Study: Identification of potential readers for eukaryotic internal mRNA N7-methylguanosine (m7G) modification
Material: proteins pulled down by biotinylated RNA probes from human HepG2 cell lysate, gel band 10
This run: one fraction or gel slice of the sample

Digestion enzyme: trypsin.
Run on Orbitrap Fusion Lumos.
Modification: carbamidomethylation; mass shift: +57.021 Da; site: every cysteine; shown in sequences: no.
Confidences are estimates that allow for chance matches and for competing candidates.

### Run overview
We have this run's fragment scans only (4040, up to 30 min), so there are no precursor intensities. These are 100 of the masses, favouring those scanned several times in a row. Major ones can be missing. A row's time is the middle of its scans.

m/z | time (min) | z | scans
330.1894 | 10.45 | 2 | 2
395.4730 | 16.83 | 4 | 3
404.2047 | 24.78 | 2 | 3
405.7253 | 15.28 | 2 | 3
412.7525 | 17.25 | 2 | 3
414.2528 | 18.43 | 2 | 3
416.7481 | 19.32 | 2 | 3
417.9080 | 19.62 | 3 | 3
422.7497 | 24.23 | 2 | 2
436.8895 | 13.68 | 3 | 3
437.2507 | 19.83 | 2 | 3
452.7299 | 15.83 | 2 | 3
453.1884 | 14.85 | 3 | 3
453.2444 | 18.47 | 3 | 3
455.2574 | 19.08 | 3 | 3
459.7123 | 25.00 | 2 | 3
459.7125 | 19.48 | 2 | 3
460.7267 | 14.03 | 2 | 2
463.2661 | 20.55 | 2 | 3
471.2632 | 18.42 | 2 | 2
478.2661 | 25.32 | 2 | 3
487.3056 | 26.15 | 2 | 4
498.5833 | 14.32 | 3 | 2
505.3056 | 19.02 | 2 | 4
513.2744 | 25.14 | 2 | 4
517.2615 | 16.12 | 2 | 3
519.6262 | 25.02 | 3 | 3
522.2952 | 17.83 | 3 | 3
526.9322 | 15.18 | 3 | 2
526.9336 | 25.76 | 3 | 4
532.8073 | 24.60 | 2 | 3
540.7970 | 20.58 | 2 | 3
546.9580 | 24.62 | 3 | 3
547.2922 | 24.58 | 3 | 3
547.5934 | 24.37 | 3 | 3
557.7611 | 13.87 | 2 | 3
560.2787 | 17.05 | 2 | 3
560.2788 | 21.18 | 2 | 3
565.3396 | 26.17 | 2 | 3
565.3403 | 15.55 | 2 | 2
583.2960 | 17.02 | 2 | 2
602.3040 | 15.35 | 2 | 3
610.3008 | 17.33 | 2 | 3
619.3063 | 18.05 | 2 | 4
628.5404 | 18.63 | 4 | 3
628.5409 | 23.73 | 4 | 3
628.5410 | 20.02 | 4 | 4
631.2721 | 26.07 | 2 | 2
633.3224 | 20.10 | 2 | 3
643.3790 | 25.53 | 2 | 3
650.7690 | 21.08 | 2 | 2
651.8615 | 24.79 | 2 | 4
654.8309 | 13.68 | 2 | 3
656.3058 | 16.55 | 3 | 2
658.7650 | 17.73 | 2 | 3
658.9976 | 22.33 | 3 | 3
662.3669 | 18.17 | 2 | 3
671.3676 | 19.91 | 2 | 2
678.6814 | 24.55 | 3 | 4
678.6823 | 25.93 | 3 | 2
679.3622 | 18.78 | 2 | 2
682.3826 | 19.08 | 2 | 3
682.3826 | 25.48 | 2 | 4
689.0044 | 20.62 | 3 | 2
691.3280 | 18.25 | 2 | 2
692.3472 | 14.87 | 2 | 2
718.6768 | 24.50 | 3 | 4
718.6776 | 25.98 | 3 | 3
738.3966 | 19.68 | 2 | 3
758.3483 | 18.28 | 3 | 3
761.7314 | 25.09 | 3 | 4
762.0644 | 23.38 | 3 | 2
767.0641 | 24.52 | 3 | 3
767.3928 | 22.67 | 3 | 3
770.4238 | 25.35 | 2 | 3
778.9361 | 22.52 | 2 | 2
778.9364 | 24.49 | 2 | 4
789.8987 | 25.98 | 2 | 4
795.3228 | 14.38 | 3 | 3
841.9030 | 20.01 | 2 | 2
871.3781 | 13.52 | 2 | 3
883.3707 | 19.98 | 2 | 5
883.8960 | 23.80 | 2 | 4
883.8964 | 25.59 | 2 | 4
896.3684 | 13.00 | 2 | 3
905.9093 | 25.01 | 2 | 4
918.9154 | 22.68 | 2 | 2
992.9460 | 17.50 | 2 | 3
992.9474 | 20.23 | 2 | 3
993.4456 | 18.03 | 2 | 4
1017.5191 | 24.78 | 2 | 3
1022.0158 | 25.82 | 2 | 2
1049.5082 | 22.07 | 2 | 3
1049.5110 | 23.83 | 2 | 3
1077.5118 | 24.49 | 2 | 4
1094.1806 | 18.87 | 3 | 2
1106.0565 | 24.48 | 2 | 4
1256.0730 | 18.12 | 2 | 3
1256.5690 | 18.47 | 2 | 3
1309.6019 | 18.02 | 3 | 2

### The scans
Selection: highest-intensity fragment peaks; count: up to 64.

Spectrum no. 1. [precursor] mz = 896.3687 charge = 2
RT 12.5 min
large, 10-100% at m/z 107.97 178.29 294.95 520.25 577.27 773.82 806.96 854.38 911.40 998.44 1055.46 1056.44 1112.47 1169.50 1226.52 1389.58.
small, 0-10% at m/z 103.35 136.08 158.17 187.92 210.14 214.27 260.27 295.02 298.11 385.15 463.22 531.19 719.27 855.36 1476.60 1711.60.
Peptide candidates:
  GGSGGSYGGGGSGGGYGGGSGSR (confidence 99%)
Explained peaks:
136.08: immonium Y
298.11: b5-H2O
385.15: b6-H2O
463.22: y5
520.25: y6
577.27: y7
719.27: b10-H2O
854.38: y10
911.40: y11
998.44: y12
1055.46: y13
1112.47: y14
1169.50: y15
1226.52: y16
1389.58: y17
1476.60: y18

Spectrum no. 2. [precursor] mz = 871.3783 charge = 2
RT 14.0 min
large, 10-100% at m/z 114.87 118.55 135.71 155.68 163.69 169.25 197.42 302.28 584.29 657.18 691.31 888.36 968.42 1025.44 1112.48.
Peptide candidates:
  GGSGGGGSISGGGYGSGGGSGGR (confidence 60%)
  another sequence or form (confidence 40%)
Explained peaks:
691.31: y9
968.42: y12
1025.44: y13
1112.48: y14

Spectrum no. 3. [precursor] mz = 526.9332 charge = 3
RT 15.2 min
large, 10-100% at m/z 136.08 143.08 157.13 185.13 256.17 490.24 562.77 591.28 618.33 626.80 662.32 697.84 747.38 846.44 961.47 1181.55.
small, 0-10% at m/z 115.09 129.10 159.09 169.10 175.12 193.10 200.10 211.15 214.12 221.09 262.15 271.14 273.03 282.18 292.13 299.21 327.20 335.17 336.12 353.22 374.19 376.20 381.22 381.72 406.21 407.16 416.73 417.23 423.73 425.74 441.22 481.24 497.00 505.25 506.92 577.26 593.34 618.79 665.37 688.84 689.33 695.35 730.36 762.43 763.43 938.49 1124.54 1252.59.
Peptide candidates:
  ALAAAGYDVEKNNSR (confidence 99%)
Explained peaks:
115.09: internal AA-CO
136.08: immonium Y
143.08: internal AA
157.13: a2
175.12: y1
185.13: b2
193.10: internal GY-CO
200.10: internal AAG
214.12: internal AAA
221.09: internal GY
256.17: b3
262.15: y2
271.14: internal AAAG
292.13: internal AGY
299.21: a4
327.20: b4
336.12: internal GYD
374.19: y6++
376.20: y3
407.16: internal AGYD
423.73: y7++
481.24: y8++
490.24: y4
562.77: y9++
591.28: y10++
618.33: b7
626.80: y11++
662.32: y12++
688.84: y13-H2O++
689.33: y13-NH3++
697.84: y13++
730.36: y6-NH3
747.38: y6
846.44: y7
961.47: b10
1124.54: y9
1181.55: y10
1252.59: y11

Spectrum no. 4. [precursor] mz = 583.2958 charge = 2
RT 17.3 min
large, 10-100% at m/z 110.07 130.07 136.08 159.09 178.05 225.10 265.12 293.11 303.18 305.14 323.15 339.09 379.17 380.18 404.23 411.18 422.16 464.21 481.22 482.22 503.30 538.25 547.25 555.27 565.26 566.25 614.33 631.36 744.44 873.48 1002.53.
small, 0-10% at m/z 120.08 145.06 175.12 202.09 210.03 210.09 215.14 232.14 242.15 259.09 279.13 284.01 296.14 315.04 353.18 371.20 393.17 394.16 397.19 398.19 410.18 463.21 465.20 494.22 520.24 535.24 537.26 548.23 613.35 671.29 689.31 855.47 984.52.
Peptide candidates:
  YEELQVTAGR (confidence 99%)
Explained peaks:
136.08: immonium Y
175.12: y1
232.14: y2
242.15: internal LQ
259.09: internal EE
265.12: a2
293.11: b2
303.18: y3
353.18: internal ELQ-H2O
371.20: internal ELQ
394.16: a3
404.23: y4
422.16: b3
503.30: y5
535.24: b4
613.35: y6-H2O
614.33: y6-NH3
631.36: y6
744.44: y7
855.47: y8-H2O
873.48: y8
984.52: y9-H2O
1002.53: y9

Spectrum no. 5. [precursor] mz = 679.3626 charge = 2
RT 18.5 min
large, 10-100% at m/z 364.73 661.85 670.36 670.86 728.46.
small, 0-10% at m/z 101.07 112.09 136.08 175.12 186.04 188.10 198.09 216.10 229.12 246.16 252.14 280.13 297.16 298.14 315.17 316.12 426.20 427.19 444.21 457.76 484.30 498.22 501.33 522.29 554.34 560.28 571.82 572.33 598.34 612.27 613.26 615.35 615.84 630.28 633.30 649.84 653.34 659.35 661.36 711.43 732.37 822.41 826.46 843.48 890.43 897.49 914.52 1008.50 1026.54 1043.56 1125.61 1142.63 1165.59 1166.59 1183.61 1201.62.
Peptide candidates:
  QSVEADINGLRR (confidence 99%)
Explained peaks:
101.07: a1
112.09: immonium R-NH3
175.12: y1
188.10: a2
198.09: b2-H2O
216.10: b2
229.12: internal VE
297.16: b3-H2O
298.14: b3-NH3
315.17: b3
316.12: internal EAD
364.73: y6++
426.20: b4-H2O
427.19: b4-NH3
444.21: b4
457.76: y8++
484.30: y4-NH3
498.22: b5-NH3
501.33: y4
522.29: y9++
571.82: y10++
598.34: y5-NH3
612.27: b6-H2O
630.28: b6
670.36: p-H2O++
670.86: p-NH3++
711.43: y6-NH3
728.46: y6
826.46: y7-NH3
843.48: y7
897.49: y8-NH3
914.52: y8
1026.54: y9-NH3
1043.56: y9
1125.61: y10-NH3
1142.63: y10
1165.59: b11-H2O
1166.59: b11-NH3
1183.61: b11

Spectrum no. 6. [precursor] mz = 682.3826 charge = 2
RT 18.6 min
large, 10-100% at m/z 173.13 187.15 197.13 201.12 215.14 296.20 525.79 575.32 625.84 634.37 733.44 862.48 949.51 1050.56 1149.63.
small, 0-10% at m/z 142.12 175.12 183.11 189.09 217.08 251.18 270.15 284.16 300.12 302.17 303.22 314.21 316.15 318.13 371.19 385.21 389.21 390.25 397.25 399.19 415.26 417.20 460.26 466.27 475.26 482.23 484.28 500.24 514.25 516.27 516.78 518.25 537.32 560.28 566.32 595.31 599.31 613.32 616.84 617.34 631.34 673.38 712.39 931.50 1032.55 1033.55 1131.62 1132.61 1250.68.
Peptide candidates:
  ITVTSEVPFSKR (confidence 99%)
Explained peaks:
173.13: internal TV-CO
175.12: y1
183.11: internal TV-H2O
187.15: a2
189.09: internal TS
197.13: b2-H2O
201.12: internal TV
215.14: b2
217.08: internal SE
284.16: internal TVT-H2O
296.20: b3-H2O
300.12: internal TSE-H2O
302.17: internal TVT
303.22: y2
314.21: b3
316.15: internal SEV
318.13: internal TSE
389.21: internal TVTS
390.25: y3
397.25: b4-H2O
415.26: b4
417.20: internal VTSE
460.26: internal PFSK
475.26: y8++
484.28: b5-H2O
516.78: y9-H2O++
525.79: y9++
537.32: y4
566.32: y10-H2O++
575.32: y10++
613.32: b6-H2O
616.84: y11-H2O++
617.34: y5-NH3
625.84: y11++
631.34: b6
634.37: y5
673.38: p-H2O++
712.39: b7-H2O
733.44: y6
862.48: y7
931.50: y8-H2O
949.51: y8
1032.55: y9-H2O
1033.55: y9-H2O isotope
1050.56: y9
1131.62: y10-H2O
1132.61: y10-NH3
1149.63: y10
1250.68: y11

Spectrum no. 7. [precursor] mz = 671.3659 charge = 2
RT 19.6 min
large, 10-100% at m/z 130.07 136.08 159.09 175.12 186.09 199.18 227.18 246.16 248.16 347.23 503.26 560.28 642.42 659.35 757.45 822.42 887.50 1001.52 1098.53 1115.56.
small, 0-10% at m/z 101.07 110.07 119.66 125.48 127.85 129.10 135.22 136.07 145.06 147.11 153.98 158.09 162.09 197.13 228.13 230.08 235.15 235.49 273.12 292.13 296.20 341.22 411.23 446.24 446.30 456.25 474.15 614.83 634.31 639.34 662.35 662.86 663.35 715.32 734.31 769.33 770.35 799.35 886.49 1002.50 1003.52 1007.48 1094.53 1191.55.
Peptide candidates:
  LLNDEDPVVVTK (confidence 99%)
Explained peaks:
129.10: y1-H2O
147.11: y1
199.18: a2
227.18: b2
248.16: y2
296.20: internal PVV
341.22: b3
347.23: y3
411.23: internal DPVV
446.30: y4
456.25: b4
474.15: internal NDED
614.83: y11++
642.42: y6
662.86: p-NH3++
757.45: y7
886.49: y8
1001.52: y9
1098.53: y10-NH3
1115.56: y10

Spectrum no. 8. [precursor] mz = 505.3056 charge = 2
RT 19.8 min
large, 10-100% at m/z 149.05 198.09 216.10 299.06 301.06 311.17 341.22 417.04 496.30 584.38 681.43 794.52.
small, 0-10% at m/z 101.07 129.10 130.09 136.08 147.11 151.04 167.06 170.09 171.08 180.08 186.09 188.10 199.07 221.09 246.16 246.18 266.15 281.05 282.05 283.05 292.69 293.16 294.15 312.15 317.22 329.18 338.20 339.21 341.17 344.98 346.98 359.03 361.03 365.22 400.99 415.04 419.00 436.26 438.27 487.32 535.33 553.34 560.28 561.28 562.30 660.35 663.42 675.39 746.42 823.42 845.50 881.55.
Peptide candidates:
  QSLPPGLAVK (confidence 99%)
Explained peaks:
101.07: a1
129.10: y1-H2O
130.09: y1-NH3
147.11: y1
188.10: a2
198.09: b2-H2O
199.07: b2-NH3
216.10: b2
246.18: y2
292.69: y6++
311.17: b3-H2O
312.15: b3-NH3
317.22: y3
329.18: b3
339.21: internal PGLA
341.22: y7++
365.22: internal LPPG
436.26: internal PPGLA
438.27: internal PGLAV
496.30: p-H2O++
535.33: internal PPGLAV
562.30: b6-H2O
584.38: y6
681.43: y7
746.42: b8-H2O
794.52: y8
845.50: b9-H2O
881.55: y9

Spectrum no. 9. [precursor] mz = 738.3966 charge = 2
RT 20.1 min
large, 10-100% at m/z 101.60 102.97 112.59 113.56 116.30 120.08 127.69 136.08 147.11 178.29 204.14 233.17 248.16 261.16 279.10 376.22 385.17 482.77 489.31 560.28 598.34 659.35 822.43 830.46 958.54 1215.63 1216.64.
Peptide candidates:
  FLEQQNQVLQTK (confidence 99%)
Explained peaks:
120.08: immonium F
147.11: y1
233.17: a2
248.16: y2
261.16: b2
376.22: y3
489.31: y4
830.46: y7
958.54: y8
1215.63: y10
1216.64: y10 isotope

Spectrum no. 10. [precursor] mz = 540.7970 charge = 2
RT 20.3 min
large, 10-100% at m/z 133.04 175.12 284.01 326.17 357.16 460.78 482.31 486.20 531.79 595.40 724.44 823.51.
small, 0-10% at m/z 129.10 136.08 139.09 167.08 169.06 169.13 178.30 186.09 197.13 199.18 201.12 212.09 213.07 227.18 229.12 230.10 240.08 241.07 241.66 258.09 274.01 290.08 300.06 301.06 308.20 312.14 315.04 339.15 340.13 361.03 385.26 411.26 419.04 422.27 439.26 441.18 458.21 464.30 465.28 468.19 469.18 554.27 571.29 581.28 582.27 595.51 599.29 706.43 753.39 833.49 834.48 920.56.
Peptide candidates:
  CPVEIPPIR (confidence 99%)
Explained peaks:
133.04: a1
169.13: internal PV-CO
175.12: y1
197.13: internal PV
201.12: internal VE-CO
229.12: internal VE
230.10: a2
240.08: b2-H2O
241.66: y4++
258.09: b2
326.17: internal PVE
339.15: b3-H2O
357.16: b3
385.26: y3
439.26: internal PVEI
458.21: a4
460.78: y8++
464.30: y4-H2O
465.28: y4-NH3
468.19: b4-H2O
482.31: y4
486.20: b4
531.79: p-H2O++
571.29: a5
581.28: b5-H2O
595.40: y5
599.29: b5
706.43: y6-H2O
724.44: y6
823.51: y7
920.56: y8

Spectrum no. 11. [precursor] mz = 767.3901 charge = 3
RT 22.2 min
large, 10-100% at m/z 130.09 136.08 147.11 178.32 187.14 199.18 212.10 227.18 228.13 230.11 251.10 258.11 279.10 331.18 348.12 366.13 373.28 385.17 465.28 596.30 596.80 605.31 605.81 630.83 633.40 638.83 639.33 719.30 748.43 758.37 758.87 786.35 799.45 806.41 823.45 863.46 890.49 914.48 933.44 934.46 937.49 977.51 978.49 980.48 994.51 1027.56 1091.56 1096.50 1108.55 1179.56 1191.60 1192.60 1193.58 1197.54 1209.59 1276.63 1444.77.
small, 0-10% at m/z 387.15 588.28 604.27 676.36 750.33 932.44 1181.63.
Peptide candidates:
  IITHPNFNGNTLDN[+0.9840]DIM[+15.9949]LIK (confidence 99%)
Explained peaks:
130.09: y1-NH3
147.11: y1
187.14: y3++
199.18: a2
212.10: internal PN
227.18: b2
373.28: y3
465.28: b4
596.30: b11-H2O++
596.80: y10++
605.31: b11++
605.81: b11++ isotope
633.40: y5
676.36: b6
748.43: y6
799.45: y7-CH4SO
806.41: b7-NH3
823.45: b7
863.46: y7
914.48: y8-CH4SO
937.49: b8
978.49: y8
994.51: b9
1027.56: y9-CH4SO
1091.56: y9
1108.55: b10
1191.60: b11-H2O
1192.60: y10
1209.59: b11

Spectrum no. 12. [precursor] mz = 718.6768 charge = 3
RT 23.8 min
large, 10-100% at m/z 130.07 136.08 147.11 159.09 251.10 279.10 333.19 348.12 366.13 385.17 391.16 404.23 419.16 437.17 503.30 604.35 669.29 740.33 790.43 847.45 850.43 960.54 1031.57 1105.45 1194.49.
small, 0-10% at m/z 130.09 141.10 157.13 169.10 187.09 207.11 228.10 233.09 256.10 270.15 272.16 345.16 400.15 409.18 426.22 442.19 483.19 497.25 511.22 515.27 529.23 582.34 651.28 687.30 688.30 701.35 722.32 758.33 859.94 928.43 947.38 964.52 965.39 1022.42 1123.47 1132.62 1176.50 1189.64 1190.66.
Peptide candidates:
  YDSAPATDGSGTALGWTVAWK (confidence 99%)
Explained peaks:
130.09: y1-NH3
136.08: immonium Y
141.10: internal AP-CO
147.11: y1
159.09: immonium W
169.10: internal AP
251.10: a2
270.15: internal PAT
272.16: internal TVA
279.10: b2
333.19: y2
345.16: internal GWT
348.12: b3-H2O
366.13: b3
385.17: internal PATD
404.23: y3
409.18: a4
419.16: b4-H2O
437.17: b4
442.19: internal PATDG
503.30: y4
529.23: internal PATDGS
604.35: y5
688.30: b7-H2O
790.43: y6
847.45: y7
850.43: y17-H2O++
947.38: b10-H2O
960.54: y8
965.39: b10
1022.42: b11
1031.57: y9
1105.45: b12-H2O
1123.47: b12
1132.62: y10
1176.50: b13-H2O
1189.64: y11
1194.49: b13

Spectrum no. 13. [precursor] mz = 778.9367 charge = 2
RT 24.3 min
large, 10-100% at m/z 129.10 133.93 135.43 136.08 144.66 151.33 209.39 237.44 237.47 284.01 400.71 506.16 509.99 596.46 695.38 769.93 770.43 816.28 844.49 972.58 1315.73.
Peptide candidates:
  QLDDLKVELSQLR (confidence 90%)
Explained peaks:
695.38: b6-H2O
769.93: p-H2O++
770.43: p-NH3++
844.49: y7
972.58: y8
1315.73: y11

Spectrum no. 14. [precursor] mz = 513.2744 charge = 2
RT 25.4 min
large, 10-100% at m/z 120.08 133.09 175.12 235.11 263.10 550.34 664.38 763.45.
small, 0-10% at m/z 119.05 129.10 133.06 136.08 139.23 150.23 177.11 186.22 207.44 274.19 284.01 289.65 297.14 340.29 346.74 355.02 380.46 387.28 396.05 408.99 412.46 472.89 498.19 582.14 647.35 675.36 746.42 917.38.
Peptide candidates:
  DFVNYLVR (confidence 99%)
Explained peaks:
120.08: immonium F
136.08: immonium Y
175.12: y1
235.11: a2
263.10: b2
274.19: y2
387.28: y3
550.34: y4
647.35: y5-NH3
664.38: y5
746.42: y6-NH3
763.45: y6

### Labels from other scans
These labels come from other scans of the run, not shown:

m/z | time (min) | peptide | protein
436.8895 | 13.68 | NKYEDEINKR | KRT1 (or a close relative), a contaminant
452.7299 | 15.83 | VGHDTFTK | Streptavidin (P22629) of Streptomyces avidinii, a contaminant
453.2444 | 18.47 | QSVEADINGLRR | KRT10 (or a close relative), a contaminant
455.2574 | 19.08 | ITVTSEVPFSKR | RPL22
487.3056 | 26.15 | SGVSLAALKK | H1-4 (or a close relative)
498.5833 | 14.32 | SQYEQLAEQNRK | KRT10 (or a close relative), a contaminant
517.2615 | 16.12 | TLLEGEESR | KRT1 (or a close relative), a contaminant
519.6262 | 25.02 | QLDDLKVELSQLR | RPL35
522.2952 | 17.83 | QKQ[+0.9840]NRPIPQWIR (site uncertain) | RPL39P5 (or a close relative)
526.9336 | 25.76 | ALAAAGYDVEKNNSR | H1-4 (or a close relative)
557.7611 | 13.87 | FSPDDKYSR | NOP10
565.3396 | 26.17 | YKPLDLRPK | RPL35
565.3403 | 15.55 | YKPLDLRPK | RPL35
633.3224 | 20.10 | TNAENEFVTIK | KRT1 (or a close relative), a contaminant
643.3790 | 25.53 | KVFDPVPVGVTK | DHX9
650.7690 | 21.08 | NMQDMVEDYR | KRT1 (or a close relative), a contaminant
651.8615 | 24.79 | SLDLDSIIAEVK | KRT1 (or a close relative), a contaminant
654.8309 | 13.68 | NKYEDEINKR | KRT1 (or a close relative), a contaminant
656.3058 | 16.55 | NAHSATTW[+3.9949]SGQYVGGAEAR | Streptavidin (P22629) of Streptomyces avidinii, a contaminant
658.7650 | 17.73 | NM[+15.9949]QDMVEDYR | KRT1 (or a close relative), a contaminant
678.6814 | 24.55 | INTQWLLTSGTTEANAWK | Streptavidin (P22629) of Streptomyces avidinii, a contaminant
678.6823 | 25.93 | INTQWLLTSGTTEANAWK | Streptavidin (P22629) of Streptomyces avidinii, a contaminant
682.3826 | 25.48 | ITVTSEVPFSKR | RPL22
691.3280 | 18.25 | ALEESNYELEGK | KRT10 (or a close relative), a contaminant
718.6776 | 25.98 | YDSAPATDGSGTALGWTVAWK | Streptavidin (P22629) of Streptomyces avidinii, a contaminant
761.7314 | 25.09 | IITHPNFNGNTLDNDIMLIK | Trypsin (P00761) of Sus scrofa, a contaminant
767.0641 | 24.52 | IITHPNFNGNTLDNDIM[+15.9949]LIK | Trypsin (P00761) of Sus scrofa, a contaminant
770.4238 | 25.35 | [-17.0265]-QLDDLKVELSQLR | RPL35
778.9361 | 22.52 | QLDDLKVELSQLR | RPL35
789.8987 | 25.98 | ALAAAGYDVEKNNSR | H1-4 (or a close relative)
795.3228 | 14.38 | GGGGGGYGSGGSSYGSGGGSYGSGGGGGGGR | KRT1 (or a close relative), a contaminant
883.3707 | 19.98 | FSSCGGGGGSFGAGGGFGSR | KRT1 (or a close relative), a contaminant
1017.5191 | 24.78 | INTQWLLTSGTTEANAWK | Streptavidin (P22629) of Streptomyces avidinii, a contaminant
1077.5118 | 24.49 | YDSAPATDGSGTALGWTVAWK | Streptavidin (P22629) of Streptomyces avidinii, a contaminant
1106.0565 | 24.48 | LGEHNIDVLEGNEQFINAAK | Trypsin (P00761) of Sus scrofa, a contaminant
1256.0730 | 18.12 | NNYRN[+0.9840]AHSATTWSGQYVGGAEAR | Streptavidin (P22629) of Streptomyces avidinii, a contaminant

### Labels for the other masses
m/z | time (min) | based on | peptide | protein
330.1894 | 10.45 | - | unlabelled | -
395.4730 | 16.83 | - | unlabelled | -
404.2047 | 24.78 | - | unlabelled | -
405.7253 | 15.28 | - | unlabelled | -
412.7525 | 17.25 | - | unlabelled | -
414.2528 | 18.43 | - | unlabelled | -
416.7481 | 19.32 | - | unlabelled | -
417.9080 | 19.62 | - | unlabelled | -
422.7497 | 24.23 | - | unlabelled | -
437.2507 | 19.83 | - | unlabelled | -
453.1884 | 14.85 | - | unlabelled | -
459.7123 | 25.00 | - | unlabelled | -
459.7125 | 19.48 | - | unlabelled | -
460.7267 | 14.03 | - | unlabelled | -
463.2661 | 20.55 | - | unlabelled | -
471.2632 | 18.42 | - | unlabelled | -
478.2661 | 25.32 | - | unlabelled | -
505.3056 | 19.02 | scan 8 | QSLPPGLAVK | RPL38
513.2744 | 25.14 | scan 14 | DFVNYLVR | DHX9
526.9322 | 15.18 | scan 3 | ALAAAGYDVEKNNSR | H1-4 (or a close relative)
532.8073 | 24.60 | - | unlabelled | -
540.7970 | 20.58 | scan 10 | CPVEIPPIR | KPRP (or a close relative), a contaminant
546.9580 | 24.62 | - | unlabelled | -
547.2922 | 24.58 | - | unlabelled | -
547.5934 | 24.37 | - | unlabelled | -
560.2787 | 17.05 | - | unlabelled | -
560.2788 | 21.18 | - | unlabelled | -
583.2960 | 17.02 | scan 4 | YEELQVTAGR | KRT6A (or a close relative), a contaminant
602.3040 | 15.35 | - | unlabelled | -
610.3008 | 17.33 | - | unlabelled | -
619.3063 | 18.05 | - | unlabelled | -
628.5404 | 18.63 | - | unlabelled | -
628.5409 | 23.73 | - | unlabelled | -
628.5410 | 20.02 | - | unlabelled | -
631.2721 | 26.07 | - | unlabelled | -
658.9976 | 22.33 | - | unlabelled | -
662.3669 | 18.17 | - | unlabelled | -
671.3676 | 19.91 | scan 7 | LLNDEDPVVVTK | JUP
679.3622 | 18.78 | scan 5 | QSVEADINGLRR | KRT10 (or a close relative), a contaminant
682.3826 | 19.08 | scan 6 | ITVTSEVPFSKR | RPL22
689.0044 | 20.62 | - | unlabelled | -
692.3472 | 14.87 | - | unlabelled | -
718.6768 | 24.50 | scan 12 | YDSAPATDGSGTALGWTVAWK | Streptavidin (P22629) of Streptomyces avidinii, a contaminant
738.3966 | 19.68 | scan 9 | FLEQQNQVLQTK | KRT1 (or a close relative), a contaminant
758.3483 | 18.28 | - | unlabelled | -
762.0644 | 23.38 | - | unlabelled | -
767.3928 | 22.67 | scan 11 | IITHPNFNGNTLDN[+0.9840]DIM[+15.9949]LIK | Trypsin (P00761) of Sus scrofa, a contaminant
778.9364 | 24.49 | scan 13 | QLDDLKVELSQLR | RPL35
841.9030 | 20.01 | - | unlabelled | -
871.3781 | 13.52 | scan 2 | GGSGGGGSISGGGYGSGGGSGGR (uncertain) | KRT2 (or a close relative), a contaminant, if the peptide is right
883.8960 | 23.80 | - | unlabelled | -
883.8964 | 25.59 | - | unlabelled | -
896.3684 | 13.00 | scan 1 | GGSGGSYGGGGSGGGYGGGSGSR | KRT9 (or a close relative), a contaminant
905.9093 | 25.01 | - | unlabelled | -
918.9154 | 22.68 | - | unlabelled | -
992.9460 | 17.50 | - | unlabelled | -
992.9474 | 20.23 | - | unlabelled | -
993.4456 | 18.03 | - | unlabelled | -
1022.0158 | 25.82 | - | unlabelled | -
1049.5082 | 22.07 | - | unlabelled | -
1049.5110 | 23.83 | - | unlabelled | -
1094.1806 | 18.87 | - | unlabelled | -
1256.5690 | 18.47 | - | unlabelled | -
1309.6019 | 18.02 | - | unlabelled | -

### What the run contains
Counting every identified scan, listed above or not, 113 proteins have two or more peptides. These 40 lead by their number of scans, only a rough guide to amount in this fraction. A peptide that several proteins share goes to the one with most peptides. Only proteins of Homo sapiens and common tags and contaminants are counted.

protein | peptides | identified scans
Streptavidin (P22629, Streptomyces avidinii), a common contaminant | 33 | 221
Keratin, type II cytoskeletal 1 (KRT1, P04264), a common contaminant | 44 | 119
Trypsin (P00761, Sus scrofa), a common contaminant | 14 | 100
Keratin, type I cytoskeletal 10 (KRT10, P13645), a common contaminant | 38 | 69
Keratin, type II cytoskeletal 2 epidermal (KRT2, P35908), a common contaminant | 37 | 57
Large ribosomal subunit protein eL22 (RPL22, P35268) | 16 | 54
Keratin, type I cytoskeletal 9 (KRT9, P35527), a common contaminant | 30 | 51
Histone H1.4 (H1-4, P10412) | 10 | 42
Putative ribosomal protein eL39-like 5 (RPL39P5, Q59GN2) (or a close relative) | 4 | 37
ATP-dependent RNA helicase A (DHX9, Q08211) | 16 | 34
Keratin, type I cytoskeletal 14 (KRT14, P02533), a common contaminant | 23 | 33
Large ribosomal subunit protein uL29 (RPL35, P42766) | 9 | 33
Keratin, type II cytoskeletal 5 (KRT5, P13647), a common contaminant | 23 | 31
Single-stranded DNA-binding protein, mitochondrial (SSBP1, Q04837) | 13 | 22
Large ribosomal subunit protein eL38 (RPL38, P63173) | 8 | 20
Desmoplakin (DSP, P15924) | 17 | 19
Keratin, type II cytoskeletal 6A (KRT6A, P02538), a common contaminant | 14 | 16
NHP2-like protein 1 (SNU13, P55769) | 10 | 16
Ubiquitin-like FUBI-ribosomal protein eS30 fusion protein (FAU, P62861) | 2 | 16
Hornerin (HRNR, Q86YZ3), a common contaminant | 10 | 15
Junction plakoglobin (JUP, P14923) | 11 | 14
Signal recognition particle 9 kDa protein (SRP9, P49458) | 10 | 14
H/ACA ribonucleoprotein complex subunit 3 (NOP10, Q9NPE3) | 6 | 14
Dehydrogenase/reductase SDR family member 2, mitochondrial (DHRS2, Q13268) | 10 | 13
Large ribosomal subunit protein eL27 (RPL27, P61353) | 10 | 13
Large ribosomal subunit protein eL42 (RPL36A, P83881) | 9 | 13
Large ribosomal subunit protein uL14 (RPL23, P62829) | 8 | 12
Albumin (ALB, P02768) | 11 | 11
Midkine (MDK, P21741) | 9 | 11
Filaggrin-2 (FLG2, Q5D862), a common contaminant | 8 | 11
Small ribosomal subunit protein uS8 (RPS15A, P62244) | 6 | 11
Cell growth-regulating nucleolar protein (LYAR, Q9NX58) | 10 | 10
Histone H4 (H4C1, P62805) | 8 | 10
Histone H2A type 2-A (H2AC18, Q6FI13) (or a close relative) | 6 | 10
Keratinocyte proline-rich protein (KPRP, Q5T749), a common contaminant | 6 | 10
Large ribosomal subunit protein uL15 (RPL27A, P46776) | 6 | 10
Replication protein A 14 kDa subunit (RPA3, P35244) | 5 | 10
Actin, cytoplasmic 2 (ACTG1, P63261) (or a close relative) | 8 | 9
Keratin, type II cytoskeletal 71 (KRT71, Q3SY84), a common contaminant | 8 | 9
Desmoglein-1 (DSG1, Q02413), a common contaminant | 8 | 9